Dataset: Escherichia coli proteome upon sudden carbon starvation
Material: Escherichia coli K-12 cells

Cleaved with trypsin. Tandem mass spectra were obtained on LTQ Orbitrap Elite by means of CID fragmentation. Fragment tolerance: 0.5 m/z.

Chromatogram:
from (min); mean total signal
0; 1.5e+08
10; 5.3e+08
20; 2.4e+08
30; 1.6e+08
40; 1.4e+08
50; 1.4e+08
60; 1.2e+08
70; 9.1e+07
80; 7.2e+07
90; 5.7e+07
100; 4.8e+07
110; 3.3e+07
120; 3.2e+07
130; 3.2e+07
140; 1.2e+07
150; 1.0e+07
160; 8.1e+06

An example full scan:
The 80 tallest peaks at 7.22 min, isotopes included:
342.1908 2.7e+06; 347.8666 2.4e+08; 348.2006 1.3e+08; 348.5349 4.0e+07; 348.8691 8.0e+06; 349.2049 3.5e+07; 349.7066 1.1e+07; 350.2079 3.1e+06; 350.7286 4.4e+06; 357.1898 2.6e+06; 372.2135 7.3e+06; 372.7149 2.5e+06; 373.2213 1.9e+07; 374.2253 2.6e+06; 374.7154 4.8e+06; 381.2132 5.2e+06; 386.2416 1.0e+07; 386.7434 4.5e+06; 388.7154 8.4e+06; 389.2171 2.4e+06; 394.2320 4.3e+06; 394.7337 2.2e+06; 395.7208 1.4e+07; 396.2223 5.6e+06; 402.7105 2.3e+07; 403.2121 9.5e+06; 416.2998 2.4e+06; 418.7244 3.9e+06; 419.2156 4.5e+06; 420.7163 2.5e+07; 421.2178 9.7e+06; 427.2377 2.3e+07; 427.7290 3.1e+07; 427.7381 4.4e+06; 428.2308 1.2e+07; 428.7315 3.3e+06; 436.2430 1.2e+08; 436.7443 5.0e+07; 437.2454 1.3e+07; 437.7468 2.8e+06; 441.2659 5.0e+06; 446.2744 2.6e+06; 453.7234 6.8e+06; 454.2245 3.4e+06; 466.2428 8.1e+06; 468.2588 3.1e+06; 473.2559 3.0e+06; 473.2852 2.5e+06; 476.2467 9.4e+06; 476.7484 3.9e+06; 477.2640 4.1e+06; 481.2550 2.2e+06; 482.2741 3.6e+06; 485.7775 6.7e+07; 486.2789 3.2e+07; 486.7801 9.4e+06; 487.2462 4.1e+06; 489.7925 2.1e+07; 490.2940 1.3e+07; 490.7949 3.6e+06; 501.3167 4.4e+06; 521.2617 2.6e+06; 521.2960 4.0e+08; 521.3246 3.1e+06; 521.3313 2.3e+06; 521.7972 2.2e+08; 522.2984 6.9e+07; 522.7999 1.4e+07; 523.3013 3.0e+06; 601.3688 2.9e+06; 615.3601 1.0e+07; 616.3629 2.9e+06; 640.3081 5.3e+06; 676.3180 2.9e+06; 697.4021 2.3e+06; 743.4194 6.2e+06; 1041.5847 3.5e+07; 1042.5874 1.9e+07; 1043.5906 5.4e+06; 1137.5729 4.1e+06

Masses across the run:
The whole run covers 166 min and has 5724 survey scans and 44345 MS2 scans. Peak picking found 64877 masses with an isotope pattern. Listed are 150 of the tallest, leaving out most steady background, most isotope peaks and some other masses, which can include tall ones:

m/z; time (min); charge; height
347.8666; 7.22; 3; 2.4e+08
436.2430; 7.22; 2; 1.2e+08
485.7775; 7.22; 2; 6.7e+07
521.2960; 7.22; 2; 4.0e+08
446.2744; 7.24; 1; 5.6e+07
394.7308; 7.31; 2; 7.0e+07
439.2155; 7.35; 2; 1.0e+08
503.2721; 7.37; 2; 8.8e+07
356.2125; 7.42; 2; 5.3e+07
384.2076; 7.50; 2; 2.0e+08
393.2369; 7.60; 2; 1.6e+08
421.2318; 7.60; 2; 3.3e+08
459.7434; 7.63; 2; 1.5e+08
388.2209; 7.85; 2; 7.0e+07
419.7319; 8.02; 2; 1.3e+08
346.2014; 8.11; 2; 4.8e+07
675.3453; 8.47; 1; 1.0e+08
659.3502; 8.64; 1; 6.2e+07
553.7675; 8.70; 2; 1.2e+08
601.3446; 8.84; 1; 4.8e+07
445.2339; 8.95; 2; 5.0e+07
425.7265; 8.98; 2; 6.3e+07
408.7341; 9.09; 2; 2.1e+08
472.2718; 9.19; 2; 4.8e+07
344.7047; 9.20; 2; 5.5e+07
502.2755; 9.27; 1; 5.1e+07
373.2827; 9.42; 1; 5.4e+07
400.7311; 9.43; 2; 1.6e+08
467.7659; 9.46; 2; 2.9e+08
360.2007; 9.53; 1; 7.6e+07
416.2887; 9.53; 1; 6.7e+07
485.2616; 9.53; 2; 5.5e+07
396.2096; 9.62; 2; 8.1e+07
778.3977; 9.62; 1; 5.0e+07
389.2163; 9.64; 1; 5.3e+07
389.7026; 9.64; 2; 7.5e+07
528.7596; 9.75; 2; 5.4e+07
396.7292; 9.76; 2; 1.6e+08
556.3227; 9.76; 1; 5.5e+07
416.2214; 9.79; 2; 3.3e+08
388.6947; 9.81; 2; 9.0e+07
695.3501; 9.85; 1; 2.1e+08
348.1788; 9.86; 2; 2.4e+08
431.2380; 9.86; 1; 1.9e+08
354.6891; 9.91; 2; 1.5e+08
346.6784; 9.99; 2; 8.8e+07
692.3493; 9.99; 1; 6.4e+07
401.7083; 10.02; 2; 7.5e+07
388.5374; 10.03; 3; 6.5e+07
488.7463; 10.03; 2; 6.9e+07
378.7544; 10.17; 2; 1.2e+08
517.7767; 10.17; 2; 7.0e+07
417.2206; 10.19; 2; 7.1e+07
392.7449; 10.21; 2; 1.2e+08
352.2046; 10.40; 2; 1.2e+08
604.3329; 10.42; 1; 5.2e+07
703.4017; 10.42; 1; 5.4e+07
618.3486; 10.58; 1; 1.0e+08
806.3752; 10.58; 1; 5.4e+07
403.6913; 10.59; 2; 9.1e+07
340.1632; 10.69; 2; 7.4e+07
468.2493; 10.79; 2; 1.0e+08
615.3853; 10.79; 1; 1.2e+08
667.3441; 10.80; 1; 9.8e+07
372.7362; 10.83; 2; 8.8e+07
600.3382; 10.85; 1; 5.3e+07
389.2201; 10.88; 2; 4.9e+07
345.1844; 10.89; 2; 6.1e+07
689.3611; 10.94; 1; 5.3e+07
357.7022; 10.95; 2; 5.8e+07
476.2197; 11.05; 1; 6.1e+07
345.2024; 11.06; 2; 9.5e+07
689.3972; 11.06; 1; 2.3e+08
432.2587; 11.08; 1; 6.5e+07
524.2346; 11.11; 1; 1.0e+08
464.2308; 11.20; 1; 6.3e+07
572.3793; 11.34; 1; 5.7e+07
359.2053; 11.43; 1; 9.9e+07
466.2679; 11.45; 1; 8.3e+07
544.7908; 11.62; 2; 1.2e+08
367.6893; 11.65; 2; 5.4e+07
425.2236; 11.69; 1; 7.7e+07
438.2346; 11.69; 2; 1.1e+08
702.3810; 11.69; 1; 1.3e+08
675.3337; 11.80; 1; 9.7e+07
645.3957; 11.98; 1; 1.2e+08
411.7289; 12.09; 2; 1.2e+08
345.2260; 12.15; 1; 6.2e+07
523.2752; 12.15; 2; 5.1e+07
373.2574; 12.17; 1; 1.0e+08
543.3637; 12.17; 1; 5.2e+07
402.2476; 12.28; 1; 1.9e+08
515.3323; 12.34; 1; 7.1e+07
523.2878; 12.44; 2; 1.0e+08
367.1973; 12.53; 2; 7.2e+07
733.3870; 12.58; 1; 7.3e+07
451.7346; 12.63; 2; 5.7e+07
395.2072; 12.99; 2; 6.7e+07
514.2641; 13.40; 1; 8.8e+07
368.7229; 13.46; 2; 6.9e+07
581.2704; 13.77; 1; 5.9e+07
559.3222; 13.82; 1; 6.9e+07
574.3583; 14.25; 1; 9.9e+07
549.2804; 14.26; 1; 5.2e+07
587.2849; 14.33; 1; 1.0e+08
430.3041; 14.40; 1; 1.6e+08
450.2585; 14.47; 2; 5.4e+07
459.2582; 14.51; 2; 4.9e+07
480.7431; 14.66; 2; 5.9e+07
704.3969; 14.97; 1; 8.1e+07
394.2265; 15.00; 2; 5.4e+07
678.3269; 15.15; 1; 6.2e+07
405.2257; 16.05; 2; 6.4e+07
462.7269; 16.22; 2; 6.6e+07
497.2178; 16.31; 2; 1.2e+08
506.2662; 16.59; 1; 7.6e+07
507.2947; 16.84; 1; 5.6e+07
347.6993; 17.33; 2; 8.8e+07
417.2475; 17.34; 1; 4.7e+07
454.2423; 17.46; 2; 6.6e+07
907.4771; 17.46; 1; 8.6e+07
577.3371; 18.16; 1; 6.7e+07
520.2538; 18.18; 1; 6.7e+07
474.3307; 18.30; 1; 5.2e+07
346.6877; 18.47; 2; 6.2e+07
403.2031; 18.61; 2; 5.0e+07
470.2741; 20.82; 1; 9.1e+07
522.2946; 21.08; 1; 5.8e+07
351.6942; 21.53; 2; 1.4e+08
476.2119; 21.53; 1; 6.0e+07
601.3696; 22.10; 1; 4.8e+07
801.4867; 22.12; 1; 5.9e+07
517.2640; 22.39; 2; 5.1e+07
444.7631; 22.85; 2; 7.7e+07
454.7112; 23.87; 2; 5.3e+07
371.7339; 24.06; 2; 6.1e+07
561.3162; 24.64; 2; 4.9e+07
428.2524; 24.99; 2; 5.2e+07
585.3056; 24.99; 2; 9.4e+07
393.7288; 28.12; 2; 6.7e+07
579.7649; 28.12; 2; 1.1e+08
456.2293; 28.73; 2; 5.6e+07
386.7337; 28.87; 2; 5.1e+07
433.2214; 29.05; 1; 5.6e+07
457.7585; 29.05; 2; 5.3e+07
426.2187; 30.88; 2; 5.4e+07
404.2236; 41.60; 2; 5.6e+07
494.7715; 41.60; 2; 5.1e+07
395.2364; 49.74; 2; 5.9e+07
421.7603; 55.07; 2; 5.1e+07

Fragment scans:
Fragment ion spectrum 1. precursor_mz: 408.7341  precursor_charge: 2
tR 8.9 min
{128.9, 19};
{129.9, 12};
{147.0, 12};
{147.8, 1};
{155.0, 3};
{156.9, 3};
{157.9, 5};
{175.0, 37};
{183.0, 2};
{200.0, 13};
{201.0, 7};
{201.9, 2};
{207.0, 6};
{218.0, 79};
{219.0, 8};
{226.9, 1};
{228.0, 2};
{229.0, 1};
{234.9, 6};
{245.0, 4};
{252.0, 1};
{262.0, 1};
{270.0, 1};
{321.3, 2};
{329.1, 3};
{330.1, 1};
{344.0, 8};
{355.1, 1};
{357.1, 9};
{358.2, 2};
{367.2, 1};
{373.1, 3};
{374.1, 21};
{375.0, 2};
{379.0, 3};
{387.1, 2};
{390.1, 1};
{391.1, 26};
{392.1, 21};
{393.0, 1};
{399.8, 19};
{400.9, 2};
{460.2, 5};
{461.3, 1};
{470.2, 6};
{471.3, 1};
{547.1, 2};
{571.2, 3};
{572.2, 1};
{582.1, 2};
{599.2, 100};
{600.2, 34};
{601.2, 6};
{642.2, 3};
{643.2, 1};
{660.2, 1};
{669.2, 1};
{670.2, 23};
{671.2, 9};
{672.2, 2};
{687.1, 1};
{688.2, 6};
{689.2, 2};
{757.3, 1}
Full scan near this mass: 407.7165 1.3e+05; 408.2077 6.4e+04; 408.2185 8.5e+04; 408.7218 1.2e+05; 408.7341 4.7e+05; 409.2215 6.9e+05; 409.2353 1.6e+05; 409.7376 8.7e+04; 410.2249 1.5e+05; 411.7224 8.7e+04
Proposed peptide: RAELEAK - very high
Source protein: Large ribosomal subunit protein bL9 (rplI, P0A7R3)
Peak identities: 599.2 = b5, 218.0 = y2, 600.2 = b5 isotope, 670.2 = b6, 128.9 = a1 or y1-H2O, 399.8 = p-H2O++, 200.0 = y2-H2O or a2, 147.0 = y1, 357.1 = b3, 671.2 = b6 isotope, 470.2 = b4, 460.2 = y4, 358.2 = b3 isotope, 582.1 = b5-NH3, 228.0 = b2, 461.3 = y4 isotope, 471.3 = b4 isotope

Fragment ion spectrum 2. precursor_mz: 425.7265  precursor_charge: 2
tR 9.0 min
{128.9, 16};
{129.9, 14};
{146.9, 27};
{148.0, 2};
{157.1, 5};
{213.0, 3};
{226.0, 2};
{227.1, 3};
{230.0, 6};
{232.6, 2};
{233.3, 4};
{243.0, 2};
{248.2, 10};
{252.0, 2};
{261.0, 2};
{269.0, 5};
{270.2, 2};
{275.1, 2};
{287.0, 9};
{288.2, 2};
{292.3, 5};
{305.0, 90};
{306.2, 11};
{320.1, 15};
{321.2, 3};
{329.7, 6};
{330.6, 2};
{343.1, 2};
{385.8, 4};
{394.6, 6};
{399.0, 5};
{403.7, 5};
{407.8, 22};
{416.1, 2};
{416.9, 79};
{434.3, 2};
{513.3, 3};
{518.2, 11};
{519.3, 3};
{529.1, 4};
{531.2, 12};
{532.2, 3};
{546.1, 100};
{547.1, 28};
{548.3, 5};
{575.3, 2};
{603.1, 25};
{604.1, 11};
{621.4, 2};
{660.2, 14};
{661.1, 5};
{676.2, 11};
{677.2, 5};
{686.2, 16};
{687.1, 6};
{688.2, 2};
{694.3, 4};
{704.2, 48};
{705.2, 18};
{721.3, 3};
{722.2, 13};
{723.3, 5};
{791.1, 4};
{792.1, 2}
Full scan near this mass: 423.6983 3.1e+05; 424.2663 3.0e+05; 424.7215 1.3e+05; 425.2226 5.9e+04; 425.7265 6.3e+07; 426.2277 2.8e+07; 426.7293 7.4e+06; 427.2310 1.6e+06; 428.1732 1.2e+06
Proposed peptide: RYPEGTK - very high
Source protein: Small ribosomal subunit protein bS1 (rpsA, P0AG69)
Peak identities: 546.1 = b4, 305.0 = y3, 416.9 = p-H2O++, 704.2 = b6, 547.1 = b4 isotope, 146.9 = y1, 603.1 = b5, 705.2 = b6 isotope, 128.9 = a1 or y1-H2O, 686.2 = b6-H2O, 320.1 = b2, 531.2 = y5, 676.2 = y6-H2O or a6, 604.1 = b5 isotope, 518.2 = a4, 248.2 = y2, 287.0 = y3-H2O, 230.0 = y2-H2O, 399.0 = b3-H2O, 694.3 = y6, 529.1 = b4-NH3, 532.2 = y5 isotope, 416.1 = y4-H2O

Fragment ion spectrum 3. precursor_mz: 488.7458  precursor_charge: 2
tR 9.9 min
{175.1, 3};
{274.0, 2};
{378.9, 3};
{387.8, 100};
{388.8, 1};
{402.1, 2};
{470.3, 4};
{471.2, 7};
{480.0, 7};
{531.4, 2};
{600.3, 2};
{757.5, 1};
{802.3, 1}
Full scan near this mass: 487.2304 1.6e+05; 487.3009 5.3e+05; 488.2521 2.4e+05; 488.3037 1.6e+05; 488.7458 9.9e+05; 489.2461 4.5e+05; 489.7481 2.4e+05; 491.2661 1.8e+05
Proposed peptide: SDSRENLR - very high
Source protein: Pyruvate dehydrogenase E1 component (aceE, P0AFG9)
Peak identities: 387.8 = y6++, 480.0 = p-H2O++, 378.9 = y6-H2O++, 531.4 = y4, 402.1 = y3, 802.3 = b7

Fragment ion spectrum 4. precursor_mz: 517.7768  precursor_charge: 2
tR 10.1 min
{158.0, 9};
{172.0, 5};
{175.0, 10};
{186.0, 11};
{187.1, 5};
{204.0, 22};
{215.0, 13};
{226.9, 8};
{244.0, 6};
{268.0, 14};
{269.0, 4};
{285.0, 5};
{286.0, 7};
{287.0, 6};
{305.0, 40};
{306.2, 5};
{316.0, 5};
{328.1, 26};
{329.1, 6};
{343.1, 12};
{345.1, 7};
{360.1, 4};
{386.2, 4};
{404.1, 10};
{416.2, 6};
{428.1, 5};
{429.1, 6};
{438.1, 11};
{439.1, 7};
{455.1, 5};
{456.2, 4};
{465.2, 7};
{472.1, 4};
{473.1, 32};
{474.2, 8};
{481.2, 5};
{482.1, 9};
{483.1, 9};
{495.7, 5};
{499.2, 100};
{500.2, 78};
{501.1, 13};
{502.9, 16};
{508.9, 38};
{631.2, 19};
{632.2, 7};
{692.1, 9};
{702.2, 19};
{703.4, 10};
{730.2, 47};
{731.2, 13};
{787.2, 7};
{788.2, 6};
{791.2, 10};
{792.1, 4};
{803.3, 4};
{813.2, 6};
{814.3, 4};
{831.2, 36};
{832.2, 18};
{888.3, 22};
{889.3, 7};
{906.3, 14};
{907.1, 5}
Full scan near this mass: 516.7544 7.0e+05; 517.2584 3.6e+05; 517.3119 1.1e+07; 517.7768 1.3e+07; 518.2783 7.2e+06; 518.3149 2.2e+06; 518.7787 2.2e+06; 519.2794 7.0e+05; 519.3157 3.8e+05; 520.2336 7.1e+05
Proposed peptide: SRVC[Carbamidomethyl]QVTGK - very high
Source protein: Large ribosomal subunit protein bL28 (rpmB, P0A7M4)
Peak identities: 730.2 = b6, 305.0 = y3, 508.9 = p-H2O++, 831.2 = b7, 888.3 = b8, 204.0 = y2, 631.2 = b5, 702.2 = a6, 832.2 = b7 isotope, 731.2 = b6 isotope, 343.1 = b3, 186.0 = y2-H2O, 791.2 = y7, 404.1 = y4, 692.1 = y6, 226.9 = b2-NH3, 889.3 = b8 isotope, 632.2 = b5 isotope, 813.2 = b7-H2O, 244.0 = b2, 792.1 = y7 isotope, 803.3 = a7, 386.2 = y4-H2O

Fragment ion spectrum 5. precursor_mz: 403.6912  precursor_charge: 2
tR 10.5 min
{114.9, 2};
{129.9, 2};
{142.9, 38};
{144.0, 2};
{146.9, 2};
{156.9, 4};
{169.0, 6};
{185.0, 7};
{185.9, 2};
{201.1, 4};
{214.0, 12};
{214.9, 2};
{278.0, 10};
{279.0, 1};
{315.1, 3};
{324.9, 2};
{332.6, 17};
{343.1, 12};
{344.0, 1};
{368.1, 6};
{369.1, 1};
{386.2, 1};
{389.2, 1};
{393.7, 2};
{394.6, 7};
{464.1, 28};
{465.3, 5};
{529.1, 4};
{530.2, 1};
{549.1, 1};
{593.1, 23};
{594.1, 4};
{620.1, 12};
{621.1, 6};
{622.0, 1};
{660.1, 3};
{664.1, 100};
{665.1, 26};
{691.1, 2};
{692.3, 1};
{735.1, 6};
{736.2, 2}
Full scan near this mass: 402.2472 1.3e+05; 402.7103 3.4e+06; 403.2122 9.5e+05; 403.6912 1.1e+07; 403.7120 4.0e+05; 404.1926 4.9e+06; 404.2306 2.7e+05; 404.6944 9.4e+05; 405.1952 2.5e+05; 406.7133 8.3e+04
Proposed peptide: AAAEGEMK - very high
Source protein: Glyceraldehyde-3-phosphate dehydrogenase A (gapA, P0A9B4)
Peak identities: 664.1 = y6, 142.9 = b2, 464.1 = y4, 665.1 = y6 isotope, 593.1 = y5, 332.6 = y6++, 214.0 = b3, 343.1 = b4, 278.0 = y2, 394.6 = p-H2O++, 735.1 = y7, 368.1 = y7++, 465.3 = y4 isotope, 594.1 = y5 isotope, 529.1 = b6, 660.1 = b7, 315.1 = a4, 114.9 = a2, 146.9 = y1, 736.2 = y7 isotope, 530.2 = b6 isotope

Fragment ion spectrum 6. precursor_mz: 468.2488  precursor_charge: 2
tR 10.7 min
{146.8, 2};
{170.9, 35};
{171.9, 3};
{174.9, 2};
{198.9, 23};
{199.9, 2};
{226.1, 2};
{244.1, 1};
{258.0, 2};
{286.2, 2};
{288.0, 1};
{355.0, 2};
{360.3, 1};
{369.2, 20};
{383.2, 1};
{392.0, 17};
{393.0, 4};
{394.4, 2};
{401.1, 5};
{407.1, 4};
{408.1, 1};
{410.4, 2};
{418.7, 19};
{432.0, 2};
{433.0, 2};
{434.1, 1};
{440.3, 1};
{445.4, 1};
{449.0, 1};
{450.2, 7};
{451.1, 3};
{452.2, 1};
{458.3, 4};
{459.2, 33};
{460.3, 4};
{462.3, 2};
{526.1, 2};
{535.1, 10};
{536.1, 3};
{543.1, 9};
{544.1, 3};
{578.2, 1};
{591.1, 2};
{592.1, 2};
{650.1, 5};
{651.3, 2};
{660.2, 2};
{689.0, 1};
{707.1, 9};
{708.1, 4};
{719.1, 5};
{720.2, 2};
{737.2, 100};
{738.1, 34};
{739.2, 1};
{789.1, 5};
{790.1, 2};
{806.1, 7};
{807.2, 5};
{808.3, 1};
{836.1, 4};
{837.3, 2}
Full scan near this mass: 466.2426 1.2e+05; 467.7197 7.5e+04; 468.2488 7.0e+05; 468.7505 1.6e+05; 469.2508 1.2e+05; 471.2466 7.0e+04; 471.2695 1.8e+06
Proposed peptide: VVSDKMEK - very high
Source protein: Small ribosomal subunit protein uS17 (rpsQ, P0AG65)
Peak identities: 737.2 = y6, 170.9 = a2, 738.1 = y6 isotope, 459.2 = p-H2O++, 198.9 = b2, 369.2 = y6++, 418.7 = y7++, 535.1 = y4, 719.1 = y6-H2O, 789.1 = b7, 650.1 = y5, 401.1 = b4, 407.1 = y3, 836.1 = y7, 536.1 = y4 isotope, 146.8 = y1, 790.1 = b7 isotope, 837.3 = y7 isotope, 651.3 = y5 isotope, 408.1 = y3 isotope

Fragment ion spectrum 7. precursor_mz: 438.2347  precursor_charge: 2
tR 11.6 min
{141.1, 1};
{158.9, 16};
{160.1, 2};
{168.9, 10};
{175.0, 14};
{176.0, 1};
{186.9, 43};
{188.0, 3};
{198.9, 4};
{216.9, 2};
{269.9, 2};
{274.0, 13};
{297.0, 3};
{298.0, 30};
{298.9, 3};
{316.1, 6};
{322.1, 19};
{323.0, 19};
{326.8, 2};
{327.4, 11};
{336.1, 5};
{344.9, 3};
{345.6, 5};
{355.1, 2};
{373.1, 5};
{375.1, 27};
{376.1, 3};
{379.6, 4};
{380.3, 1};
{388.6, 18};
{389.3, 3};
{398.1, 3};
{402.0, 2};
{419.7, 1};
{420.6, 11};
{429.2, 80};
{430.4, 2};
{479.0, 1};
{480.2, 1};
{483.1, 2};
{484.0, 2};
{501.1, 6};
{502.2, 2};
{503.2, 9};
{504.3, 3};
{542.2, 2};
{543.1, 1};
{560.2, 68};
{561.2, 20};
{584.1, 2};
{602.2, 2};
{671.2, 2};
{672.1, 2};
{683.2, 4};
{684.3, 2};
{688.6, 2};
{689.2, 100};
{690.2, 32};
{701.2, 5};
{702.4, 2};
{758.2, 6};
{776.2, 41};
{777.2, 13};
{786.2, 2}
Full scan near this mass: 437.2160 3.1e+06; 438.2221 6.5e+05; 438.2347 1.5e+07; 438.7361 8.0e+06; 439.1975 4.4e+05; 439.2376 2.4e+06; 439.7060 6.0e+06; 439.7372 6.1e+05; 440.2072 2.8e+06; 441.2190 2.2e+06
Proposed peptide: VSEGQTVR - very high
Source protein: Large ribosomal subunit protein bL21 (rplU, P0AG49)
Peak identities: 689.2 = y6, 429.2 = p-H2O++, 560.2 = y5, 186.9 = b2, 776.2 = y7, 690.2 = y6 isotope, 298.0 = b3-H2O, 375.1 = y3, 561.2 = y5 isotope, 388.6 = y7++, 158.9 = a2, 175.0 = y1, 777.2 = y7 isotope, 274.0 = y2, 168.9 = b2-H2O, 503.2 = y4, 316.1 = b3, 758.2 = y7-H2O, 501.1 = b5, 373.1 = b4, 701.2 = b7, 683.2 = b7-H2O, 376.1 = y3 isotope, 504.3 = y4 isotope, 672.1 = y6-NH3, 484.0 = b5-NH3, 671.2 = y6-H2O, 355.1 = b4-H2O, 502.2 = b5 isotope, 684.3 = b7-H2O isotope

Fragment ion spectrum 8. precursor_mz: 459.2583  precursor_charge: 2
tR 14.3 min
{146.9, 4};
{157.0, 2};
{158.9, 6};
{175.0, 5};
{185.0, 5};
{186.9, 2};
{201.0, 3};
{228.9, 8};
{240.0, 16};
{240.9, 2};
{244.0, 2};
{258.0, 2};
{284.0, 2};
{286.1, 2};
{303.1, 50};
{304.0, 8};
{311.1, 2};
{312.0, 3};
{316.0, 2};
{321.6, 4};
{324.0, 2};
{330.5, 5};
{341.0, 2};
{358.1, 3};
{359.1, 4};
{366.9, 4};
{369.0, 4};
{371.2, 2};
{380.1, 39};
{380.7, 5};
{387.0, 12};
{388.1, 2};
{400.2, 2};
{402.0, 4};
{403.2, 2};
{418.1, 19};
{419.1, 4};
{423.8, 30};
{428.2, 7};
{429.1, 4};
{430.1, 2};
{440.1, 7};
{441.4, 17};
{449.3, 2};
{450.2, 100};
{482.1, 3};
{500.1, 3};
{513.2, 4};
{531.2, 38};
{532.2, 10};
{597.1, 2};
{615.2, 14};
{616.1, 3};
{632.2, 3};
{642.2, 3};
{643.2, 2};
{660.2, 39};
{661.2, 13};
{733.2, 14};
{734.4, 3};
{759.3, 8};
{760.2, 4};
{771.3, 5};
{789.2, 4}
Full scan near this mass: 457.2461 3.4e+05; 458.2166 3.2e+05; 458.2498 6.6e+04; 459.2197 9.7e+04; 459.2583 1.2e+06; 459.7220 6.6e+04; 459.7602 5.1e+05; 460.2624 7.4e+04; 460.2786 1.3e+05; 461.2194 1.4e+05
Proposed peptide: ASVEIDRK - very high
Source protein: Large ribosomal subunit protein bL20 (rplT, P0A7L5)
Peak identities: 450.2 = p-H2O++, 303.1 = y2, 380.1 = y6++, 660.2 = y5, 531.2 = y4, 423.8 = y7++, 418.1 = y3, 240.0 = b3-H2O, 615.2 = b6, 661.2 = y5 isotope, 387.0 = b4, 532.2 = y4 isotope, 759.3 = y6, 158.9 = b2, 771.3 = b7, 359.1 = a4, 760.2 = y6 isotope, 146.9 = y1, 419.1 = y3 isotope, 513.2 = y4-H2O, 369.0 = b4-H2O, 500.1 = b5, 616.1 = b6 isotope, 642.2 = y5-H2O, 482.1 = b5-H2O, 400.2 = y3-H2O, 258.0 = b3, 597.1 = b6-H2O, 286.1 = y2-NH3, 388.1 = b4 isotope

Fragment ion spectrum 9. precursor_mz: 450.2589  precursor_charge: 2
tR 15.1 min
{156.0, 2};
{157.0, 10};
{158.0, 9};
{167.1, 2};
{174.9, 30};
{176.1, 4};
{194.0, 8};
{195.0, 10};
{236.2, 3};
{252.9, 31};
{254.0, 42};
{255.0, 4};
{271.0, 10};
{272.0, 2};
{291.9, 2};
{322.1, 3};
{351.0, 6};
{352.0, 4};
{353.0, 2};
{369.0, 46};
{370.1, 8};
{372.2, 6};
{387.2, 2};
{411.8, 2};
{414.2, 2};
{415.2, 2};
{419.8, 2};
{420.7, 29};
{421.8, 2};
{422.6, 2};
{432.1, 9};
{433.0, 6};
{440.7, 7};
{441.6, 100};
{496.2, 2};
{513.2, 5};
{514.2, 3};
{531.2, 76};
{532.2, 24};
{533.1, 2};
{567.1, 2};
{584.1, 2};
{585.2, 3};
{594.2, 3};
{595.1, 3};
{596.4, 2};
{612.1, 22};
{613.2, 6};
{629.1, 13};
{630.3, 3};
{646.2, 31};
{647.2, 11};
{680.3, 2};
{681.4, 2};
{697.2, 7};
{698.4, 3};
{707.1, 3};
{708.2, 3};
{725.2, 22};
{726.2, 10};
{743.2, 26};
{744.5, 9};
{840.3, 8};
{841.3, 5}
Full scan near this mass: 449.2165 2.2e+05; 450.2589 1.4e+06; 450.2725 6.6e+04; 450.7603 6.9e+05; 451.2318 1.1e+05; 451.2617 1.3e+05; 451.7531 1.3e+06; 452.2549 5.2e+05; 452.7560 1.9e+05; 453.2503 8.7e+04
Proposed peptide: RPDGSVIR - very high
Source protein: Large ribosomal subunit protein uL14 (rplN, P0ADY5)
Peak identities: 531.2 = y5, 369.0 = b3, 254.0 = b2, 646.2 = y6, 174.9 = y1, 743.2 = y7, 532.2 = y5 isotope, 612.1 = b6, 725.2 = b7, 629.1 = y6-NH3, 647.2 = y6 isotope, 157.0 = y1-H2O, 271.0 = y2-NH3, 370.1 = b3 isotope, 697.2 = a7, 351.0 = b3-H2O, 613.2 = b6 isotope, 372.2 = y7++, 630.3 = y6-NH3 isotope, 708.2 = b7-NH3, 594.2 = b6-H2O, 707.1 = b7-H2O

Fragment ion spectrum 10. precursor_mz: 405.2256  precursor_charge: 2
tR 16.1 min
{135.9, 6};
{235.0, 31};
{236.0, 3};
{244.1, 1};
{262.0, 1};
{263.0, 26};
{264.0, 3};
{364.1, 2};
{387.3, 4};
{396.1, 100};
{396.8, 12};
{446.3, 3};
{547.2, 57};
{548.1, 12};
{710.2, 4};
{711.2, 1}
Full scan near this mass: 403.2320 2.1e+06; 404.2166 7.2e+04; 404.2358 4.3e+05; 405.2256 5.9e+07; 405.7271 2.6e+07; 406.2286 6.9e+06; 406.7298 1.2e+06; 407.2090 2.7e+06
Proposed peptide: VYTTTPK - very high
Source protein: Small ribosomal subunit protein uS12 (rpsL, P0A7S5)
Peak identities: 396.1 = p-H2O++, 547.2 = y5, 235.0 = a2, 263.0 = b2, 135.9 = imm Y, 710.2 = y6, 446.3 = y4, 364.1 = b3, 711.2 = y6 isotope, 244.1 = y2

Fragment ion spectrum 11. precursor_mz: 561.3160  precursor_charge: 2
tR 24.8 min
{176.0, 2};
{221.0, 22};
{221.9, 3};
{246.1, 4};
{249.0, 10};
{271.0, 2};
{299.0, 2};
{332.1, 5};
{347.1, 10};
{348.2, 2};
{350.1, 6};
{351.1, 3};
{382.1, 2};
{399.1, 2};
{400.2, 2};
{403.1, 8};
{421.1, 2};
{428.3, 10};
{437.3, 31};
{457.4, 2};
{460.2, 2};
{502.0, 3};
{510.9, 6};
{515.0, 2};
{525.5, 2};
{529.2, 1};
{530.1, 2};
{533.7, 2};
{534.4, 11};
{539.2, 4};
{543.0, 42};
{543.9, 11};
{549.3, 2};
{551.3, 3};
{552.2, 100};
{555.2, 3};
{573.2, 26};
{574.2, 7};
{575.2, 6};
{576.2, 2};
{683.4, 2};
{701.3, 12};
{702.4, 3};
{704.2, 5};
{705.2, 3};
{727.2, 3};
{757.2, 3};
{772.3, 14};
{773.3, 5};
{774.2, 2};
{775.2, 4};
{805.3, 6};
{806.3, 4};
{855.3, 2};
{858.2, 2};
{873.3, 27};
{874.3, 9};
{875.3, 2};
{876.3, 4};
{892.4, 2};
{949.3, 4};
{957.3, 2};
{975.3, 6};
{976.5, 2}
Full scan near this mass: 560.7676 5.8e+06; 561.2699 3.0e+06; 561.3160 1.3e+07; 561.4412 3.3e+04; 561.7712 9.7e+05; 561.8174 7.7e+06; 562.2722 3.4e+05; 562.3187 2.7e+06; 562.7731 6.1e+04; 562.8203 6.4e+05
Proposed peptide: TFTAKPETVK - very high
Source protein: Large ribosomal subunit protein uL13 (rplM, P0AA12)
Peak identities: 552.2 = p-H2O++, 437.3 = y8++, 873.3 = y8, 573.2 = y5, 221.0 = a2, 772.3 = y7, 701.3 = y6, 347.1 = y3, 428.3 = y8-H2O++, 249.0 = b2, 874.3 = y8 isotope, 403.1 = b4-H2O, 574.2 = y5 isotope, 975.3 = b9, 350.1 = b3, 773.3 = y7 isotope, 332.1 = b3-H2O, 246.1 = y2, 876.3 = b8, 775.2 = b7, 702.4 = y6 isotope, 555.2 = y5-H2O, 421.1 = b4, 976.5 = b9 isotope, 957.3 = b9-H2O, 855.3 = y8-H2O

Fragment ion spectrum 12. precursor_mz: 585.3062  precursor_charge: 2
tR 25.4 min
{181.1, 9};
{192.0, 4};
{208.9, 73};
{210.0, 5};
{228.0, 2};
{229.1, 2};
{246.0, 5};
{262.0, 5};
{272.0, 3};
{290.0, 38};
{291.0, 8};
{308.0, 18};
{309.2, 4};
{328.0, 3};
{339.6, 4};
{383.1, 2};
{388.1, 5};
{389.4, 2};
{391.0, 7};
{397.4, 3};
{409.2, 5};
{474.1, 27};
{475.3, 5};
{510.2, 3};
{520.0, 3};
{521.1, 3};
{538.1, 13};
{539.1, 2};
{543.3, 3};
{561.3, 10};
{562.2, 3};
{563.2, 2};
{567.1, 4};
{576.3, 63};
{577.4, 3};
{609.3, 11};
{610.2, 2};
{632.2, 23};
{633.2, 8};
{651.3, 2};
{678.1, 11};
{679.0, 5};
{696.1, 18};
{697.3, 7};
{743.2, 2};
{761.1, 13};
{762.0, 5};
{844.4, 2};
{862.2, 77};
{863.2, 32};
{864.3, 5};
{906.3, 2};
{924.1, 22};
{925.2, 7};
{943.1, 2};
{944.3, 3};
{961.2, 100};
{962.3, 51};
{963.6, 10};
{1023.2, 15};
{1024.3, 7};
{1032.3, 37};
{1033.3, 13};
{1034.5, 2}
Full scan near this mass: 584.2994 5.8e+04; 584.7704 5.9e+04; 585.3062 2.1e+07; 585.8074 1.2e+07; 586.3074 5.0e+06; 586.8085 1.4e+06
Proposed peptide: HAVTEASPMVK - very high
Source protein: Small ribosomal subunit protein bS6 (rpsF, P02358)
Peak identities: 961.2 = y9, 862.2 = y8, 208.9 = b2, 576.3 = p-H2O++, 962.3 = y9 isotope, 290.0 = b3-H2O, 1032.3 = y10, 863.2 = y8 isotope, 474.1 = y4, 632.2 = y6, 924.1 = b9, 696.1 = b7, 308.0 = b3, 1023.2 = b10, 538.1 = b5, 761.1 = y7, 1033.3 = y10 isotope, 609.3 = b6, 678.1 = b7-H2O, 561.3 = y5, 181.1 = a2, 633.2 = y6 isotope, 925.2 = b9 isotope, 1024.3 = b10 isotope, 391.0 = b4-H2O, 246.0 = y2, 475.3 = y4 isotope, 679.0 = b7-H2O isotope, 409.2 = b4, 762.0 = y7 isotope, 520.0 = b5-H2O, 944.3 = y9-NH3, 562.2 = y5 isotope, 906.3 = b9-H2O, 610.2 = b6 isotope, 539.1 = b5 isotope, 228.0 = y2-H2O, 743.2 = y7-H2O

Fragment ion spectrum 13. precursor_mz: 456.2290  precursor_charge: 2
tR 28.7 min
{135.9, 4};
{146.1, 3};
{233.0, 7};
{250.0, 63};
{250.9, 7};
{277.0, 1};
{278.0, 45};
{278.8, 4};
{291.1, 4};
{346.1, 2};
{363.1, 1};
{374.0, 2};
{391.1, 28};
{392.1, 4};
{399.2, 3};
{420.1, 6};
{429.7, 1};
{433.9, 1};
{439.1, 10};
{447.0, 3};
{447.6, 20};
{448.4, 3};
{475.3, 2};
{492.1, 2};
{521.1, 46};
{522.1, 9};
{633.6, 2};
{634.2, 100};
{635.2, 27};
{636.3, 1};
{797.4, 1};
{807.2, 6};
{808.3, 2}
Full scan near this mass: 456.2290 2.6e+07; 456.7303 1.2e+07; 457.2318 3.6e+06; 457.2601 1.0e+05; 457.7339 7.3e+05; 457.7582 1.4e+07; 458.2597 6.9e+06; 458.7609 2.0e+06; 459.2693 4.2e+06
Proposed peptide: NYITESGK - very high
Source protein: Small ribosomal subunit protein bS18 (rpsR, P0A7T9)
Peak identities: 634.2 = y6, 250.0 = a2, 521.1 = y5, 278.0 = b2, 391.1 = b3, 635.2 = y6 isotope, 522.1 = y5 isotope, 420.1 = y4, 291.1 = y3, 135.9 = imm Y, 392.1 = b3 isotope, 399.2 = y7++, 374.0 = b3-NH3, 492.1 = b4, 363.1 = a3

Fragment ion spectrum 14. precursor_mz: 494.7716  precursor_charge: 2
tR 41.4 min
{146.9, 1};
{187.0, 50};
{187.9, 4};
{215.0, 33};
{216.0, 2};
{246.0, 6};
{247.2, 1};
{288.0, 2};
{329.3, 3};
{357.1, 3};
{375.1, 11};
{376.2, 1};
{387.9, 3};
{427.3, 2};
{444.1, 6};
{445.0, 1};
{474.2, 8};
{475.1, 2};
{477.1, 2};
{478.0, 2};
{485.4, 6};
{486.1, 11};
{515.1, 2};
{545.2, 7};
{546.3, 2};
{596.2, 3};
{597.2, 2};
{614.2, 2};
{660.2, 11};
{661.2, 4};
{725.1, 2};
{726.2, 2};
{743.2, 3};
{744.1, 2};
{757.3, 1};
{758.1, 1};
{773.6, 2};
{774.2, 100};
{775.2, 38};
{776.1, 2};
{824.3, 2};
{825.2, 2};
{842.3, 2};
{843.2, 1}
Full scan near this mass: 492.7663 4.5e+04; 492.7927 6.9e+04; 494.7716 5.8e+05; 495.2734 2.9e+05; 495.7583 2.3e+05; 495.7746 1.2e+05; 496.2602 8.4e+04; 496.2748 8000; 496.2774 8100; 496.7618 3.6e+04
Proposed peptide: TLNDAVEVK - very high
Source protein: Large ribosomal subunit protein uL6 (rplF, P0AG57)
Peak identities: 774.2 = y7, 187.0 = a2, 775.2 = y7 isotope, 215.0 = b2, 660.2 = y6, 375.1 = y3, 474.2 = y4, 545.2 = y5, 246.0 = y2, 661.2 = y6 isotope, 596.2 = b6-H2O, 743.2 = b7, 357.1 = y3-H2O, 825.2 = b8-NH3, 614.2 = b6, 475.1 = y4 isotope, 546.3 = y5 isotope, 842.3 = b8, 744.1 = b7 isotope, 515.1 = b5, 824.3 = b8-H2O, 376.2 = y3 isotope, 843.2 = b8 isotope, 146.9 = y1

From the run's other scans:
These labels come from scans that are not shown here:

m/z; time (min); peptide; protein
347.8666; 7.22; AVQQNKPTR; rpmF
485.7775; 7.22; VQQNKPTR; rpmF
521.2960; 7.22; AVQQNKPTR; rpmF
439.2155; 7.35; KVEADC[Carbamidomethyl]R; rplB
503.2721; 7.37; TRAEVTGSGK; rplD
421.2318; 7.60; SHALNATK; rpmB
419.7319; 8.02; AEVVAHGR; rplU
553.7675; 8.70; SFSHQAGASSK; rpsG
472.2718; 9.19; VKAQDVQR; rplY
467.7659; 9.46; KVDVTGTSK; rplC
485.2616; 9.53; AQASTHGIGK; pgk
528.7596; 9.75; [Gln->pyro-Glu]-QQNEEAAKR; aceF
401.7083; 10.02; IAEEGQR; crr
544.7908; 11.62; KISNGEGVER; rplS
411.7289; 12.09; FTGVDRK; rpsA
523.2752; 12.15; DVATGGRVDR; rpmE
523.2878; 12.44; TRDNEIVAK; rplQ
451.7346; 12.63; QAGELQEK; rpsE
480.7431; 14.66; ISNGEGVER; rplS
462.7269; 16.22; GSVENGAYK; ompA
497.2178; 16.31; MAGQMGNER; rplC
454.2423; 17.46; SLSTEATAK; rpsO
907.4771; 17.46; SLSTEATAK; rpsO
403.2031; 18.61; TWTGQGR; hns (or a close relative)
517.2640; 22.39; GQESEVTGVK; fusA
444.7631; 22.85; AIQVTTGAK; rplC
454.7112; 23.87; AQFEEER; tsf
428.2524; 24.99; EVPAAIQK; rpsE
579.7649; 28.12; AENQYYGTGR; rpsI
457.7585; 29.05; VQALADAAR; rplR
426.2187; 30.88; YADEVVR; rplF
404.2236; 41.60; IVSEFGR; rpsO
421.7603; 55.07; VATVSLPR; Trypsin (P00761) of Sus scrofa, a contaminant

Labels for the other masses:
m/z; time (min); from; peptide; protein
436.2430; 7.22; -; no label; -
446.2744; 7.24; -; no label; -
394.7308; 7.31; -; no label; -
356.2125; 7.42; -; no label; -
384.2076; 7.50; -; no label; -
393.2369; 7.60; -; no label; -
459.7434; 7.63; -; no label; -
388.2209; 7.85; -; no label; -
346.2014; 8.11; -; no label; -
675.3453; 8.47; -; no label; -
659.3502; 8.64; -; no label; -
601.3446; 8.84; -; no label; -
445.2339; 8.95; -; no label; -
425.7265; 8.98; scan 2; RYPEGTK; rpsA
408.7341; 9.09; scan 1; RAELEAK; rplI
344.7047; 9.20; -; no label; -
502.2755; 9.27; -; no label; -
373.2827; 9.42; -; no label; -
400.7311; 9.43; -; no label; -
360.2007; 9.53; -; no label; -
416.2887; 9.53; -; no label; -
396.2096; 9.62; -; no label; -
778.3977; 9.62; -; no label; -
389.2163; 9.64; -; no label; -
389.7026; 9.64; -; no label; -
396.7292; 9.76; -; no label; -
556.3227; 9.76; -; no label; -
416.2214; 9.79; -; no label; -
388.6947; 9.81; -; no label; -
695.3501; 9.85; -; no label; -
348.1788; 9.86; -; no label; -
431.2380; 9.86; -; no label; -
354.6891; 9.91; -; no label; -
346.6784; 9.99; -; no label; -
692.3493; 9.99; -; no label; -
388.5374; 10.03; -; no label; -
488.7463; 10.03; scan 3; SDSRENLR; aceE
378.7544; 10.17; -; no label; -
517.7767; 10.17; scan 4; SRVC[Carbamidomethyl]QVTGK; rpmB
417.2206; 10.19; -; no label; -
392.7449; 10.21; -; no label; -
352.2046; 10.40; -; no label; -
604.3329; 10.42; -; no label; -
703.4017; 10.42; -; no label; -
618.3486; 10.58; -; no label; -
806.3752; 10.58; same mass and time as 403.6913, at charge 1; AAAEGEMK; gapA
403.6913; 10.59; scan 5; AAAEGEMK; gapA
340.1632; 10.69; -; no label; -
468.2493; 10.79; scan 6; VVSDKMEK; rpsQ
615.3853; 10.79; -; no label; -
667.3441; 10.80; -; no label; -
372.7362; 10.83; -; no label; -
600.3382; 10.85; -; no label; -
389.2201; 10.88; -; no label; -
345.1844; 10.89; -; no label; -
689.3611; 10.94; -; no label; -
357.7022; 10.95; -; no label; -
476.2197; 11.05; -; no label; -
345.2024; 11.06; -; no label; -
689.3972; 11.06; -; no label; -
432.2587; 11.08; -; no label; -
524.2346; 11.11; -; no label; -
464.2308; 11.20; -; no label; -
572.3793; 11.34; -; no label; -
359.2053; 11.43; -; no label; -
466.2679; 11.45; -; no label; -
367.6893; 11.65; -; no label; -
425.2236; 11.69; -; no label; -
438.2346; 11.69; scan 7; VSEGQTVR; rplU
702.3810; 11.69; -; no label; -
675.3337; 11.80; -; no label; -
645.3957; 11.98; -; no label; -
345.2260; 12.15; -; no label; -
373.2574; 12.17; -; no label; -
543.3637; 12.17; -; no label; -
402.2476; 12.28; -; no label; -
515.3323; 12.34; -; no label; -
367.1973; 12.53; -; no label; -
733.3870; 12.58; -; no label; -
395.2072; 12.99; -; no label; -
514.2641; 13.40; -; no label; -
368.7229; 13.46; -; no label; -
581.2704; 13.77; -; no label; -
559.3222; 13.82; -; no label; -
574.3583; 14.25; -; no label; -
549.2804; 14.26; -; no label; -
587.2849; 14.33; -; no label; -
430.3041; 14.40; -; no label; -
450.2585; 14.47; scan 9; RPDGSVIR; rplN
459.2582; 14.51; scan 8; ASVEIDRK; rplT
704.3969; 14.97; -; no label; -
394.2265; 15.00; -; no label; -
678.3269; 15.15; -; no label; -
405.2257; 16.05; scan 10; VYTTTPK; rpsL
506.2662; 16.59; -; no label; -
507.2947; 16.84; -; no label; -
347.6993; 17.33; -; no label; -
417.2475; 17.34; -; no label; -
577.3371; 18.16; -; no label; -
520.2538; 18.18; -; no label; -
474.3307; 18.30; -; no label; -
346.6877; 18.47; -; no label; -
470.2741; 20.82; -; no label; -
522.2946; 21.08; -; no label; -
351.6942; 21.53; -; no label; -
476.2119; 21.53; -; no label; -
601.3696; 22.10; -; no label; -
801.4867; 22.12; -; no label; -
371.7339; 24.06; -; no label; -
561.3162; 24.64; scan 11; TFTAKPETVK; rplM
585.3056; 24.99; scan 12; HAVTEASPMVK; rpsF
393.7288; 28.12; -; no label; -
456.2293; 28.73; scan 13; NYITESGK; rpsR
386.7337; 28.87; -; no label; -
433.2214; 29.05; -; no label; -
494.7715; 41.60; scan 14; TLNDAVEVK; rplF
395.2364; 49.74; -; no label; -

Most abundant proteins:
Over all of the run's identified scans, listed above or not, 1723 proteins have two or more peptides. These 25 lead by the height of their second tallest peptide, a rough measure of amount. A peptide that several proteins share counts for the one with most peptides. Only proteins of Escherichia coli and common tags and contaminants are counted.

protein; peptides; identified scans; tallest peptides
Large ribosomal subunit protein uL3 (rplC, P60440); 20; 57; 2.9e+08 1.2e+08 7.7e+07
Large ribosomal subunit protein bL21 (rplU, P0AG49); 9; 26; 1.3e+08 1.1e+08 1.4e+07
Elongation factor Tu (tufA, P0A6N3); 43; 294; 1.6e+08 7.0e+07 4.5e+07
Large ribosomal subunit protein bL28 (rpmB, P0A7M4); 6; 13; 3.3e+08 7.0e+07 2.9e+07
Large ribosomal subunit protein bL32 (rpmF, P0A7N5); 6; 10; 4.0e+08 6.7e+07 1.3e+06
Small ribosomal subunit protein bS1 (rpsA, P0AG69); 47; 211; 1.2e+08 6.3e+07 3.9e+07
Large ribosomal subunit protein uL2 (rplB, P60424); 27; 90; 1.0e+08 6.3e+07 4.6e+07
Large ribosomal subunit protein bL19 (rplS, P0A7K8); 10; 35; 1.2e+08 5.9e+07 1.5e+07
Small ribosomal subunit protein uS15 (rpsO, P0ADZ4); 4; 13; 6.6e+07 5.6e+07 2.8e+07
Dihydrolipoyllysine-residue acetyltransferase component of pyruvate dehydrogenase complex (aceF, P06959); 45; 152; 5.9e+07 5.4e+07 4.2e+07
Small ribosomal subunit protein uS5 (rpsE, P0A7W3); 18; 104; 5.7e+07 5.2e+07 2.3e+07
Large ribosomal subunit protein uL6 (rplF, P0AG57); 19; 71; 5.4e+07 5.1e+07 4.3e+07
Trypsin (P00761, Sus scrofa), a common contaminant; 12; 59; 8.5e+07 5.1e+07 7.6e+06
Large ribosomal subunit protein uL18 (rplR, P0C020); 10; 24; 5.3e+07 4.7e+07 4.1e+07
Large ribosomal subunit protein bL9 (rplI, P0A7R3); 15; 71; 2.1e+08 4.5e+07 2.8e+07
PTS system glucose-specific EIIA component (crr, P69783); 10; 30; 7.5e+07 4.2e+07 2.6e+07
Small ribosomal subunit protein uS9 (rpsI, P0A7X5); 13; 33; 1.1e+08 4.1e+07 2.0e+07
Pyruvate dehydrogenase E1 component (aceE, P0AFG9); 65; 216; 6.9e+07 4.0e+07 3.1e+07
Small ribosomal subunit protein bS6 (rpsF, P02358); 21; 88; 9.4e+07 3.9e+07 3.6e+07
Glyceraldehyde-3-phosphate dehydrogenase A (gapA, P0A9B4); 29; 141; 9.1e+07 3.8e+07 2.5e+07
Outer membrane protein A (ompA, P0A911); 32; 144; 6.6e+07 3.7e+07 3.1e+07
Elongation factor G (fusA, P0A6N0); 47; 182; 5.1e+07 3.5e+07 3.3e+07
Large ribosomal subunit protein uL1 (rplA, P0A7L2); 20; 196; 3.6e+07 3.4e+07 2.6e+07
Small ribosomal subunit protein uS4 (rpsD, P0A7W0); 19; 47; 4.5e+07 3.4e+07 2.2e+07
Large ribosomal subunit protein bL17 (rplQ, P0AG46); 9; 36; 1.0e+08 3.4e+07 9.1e+06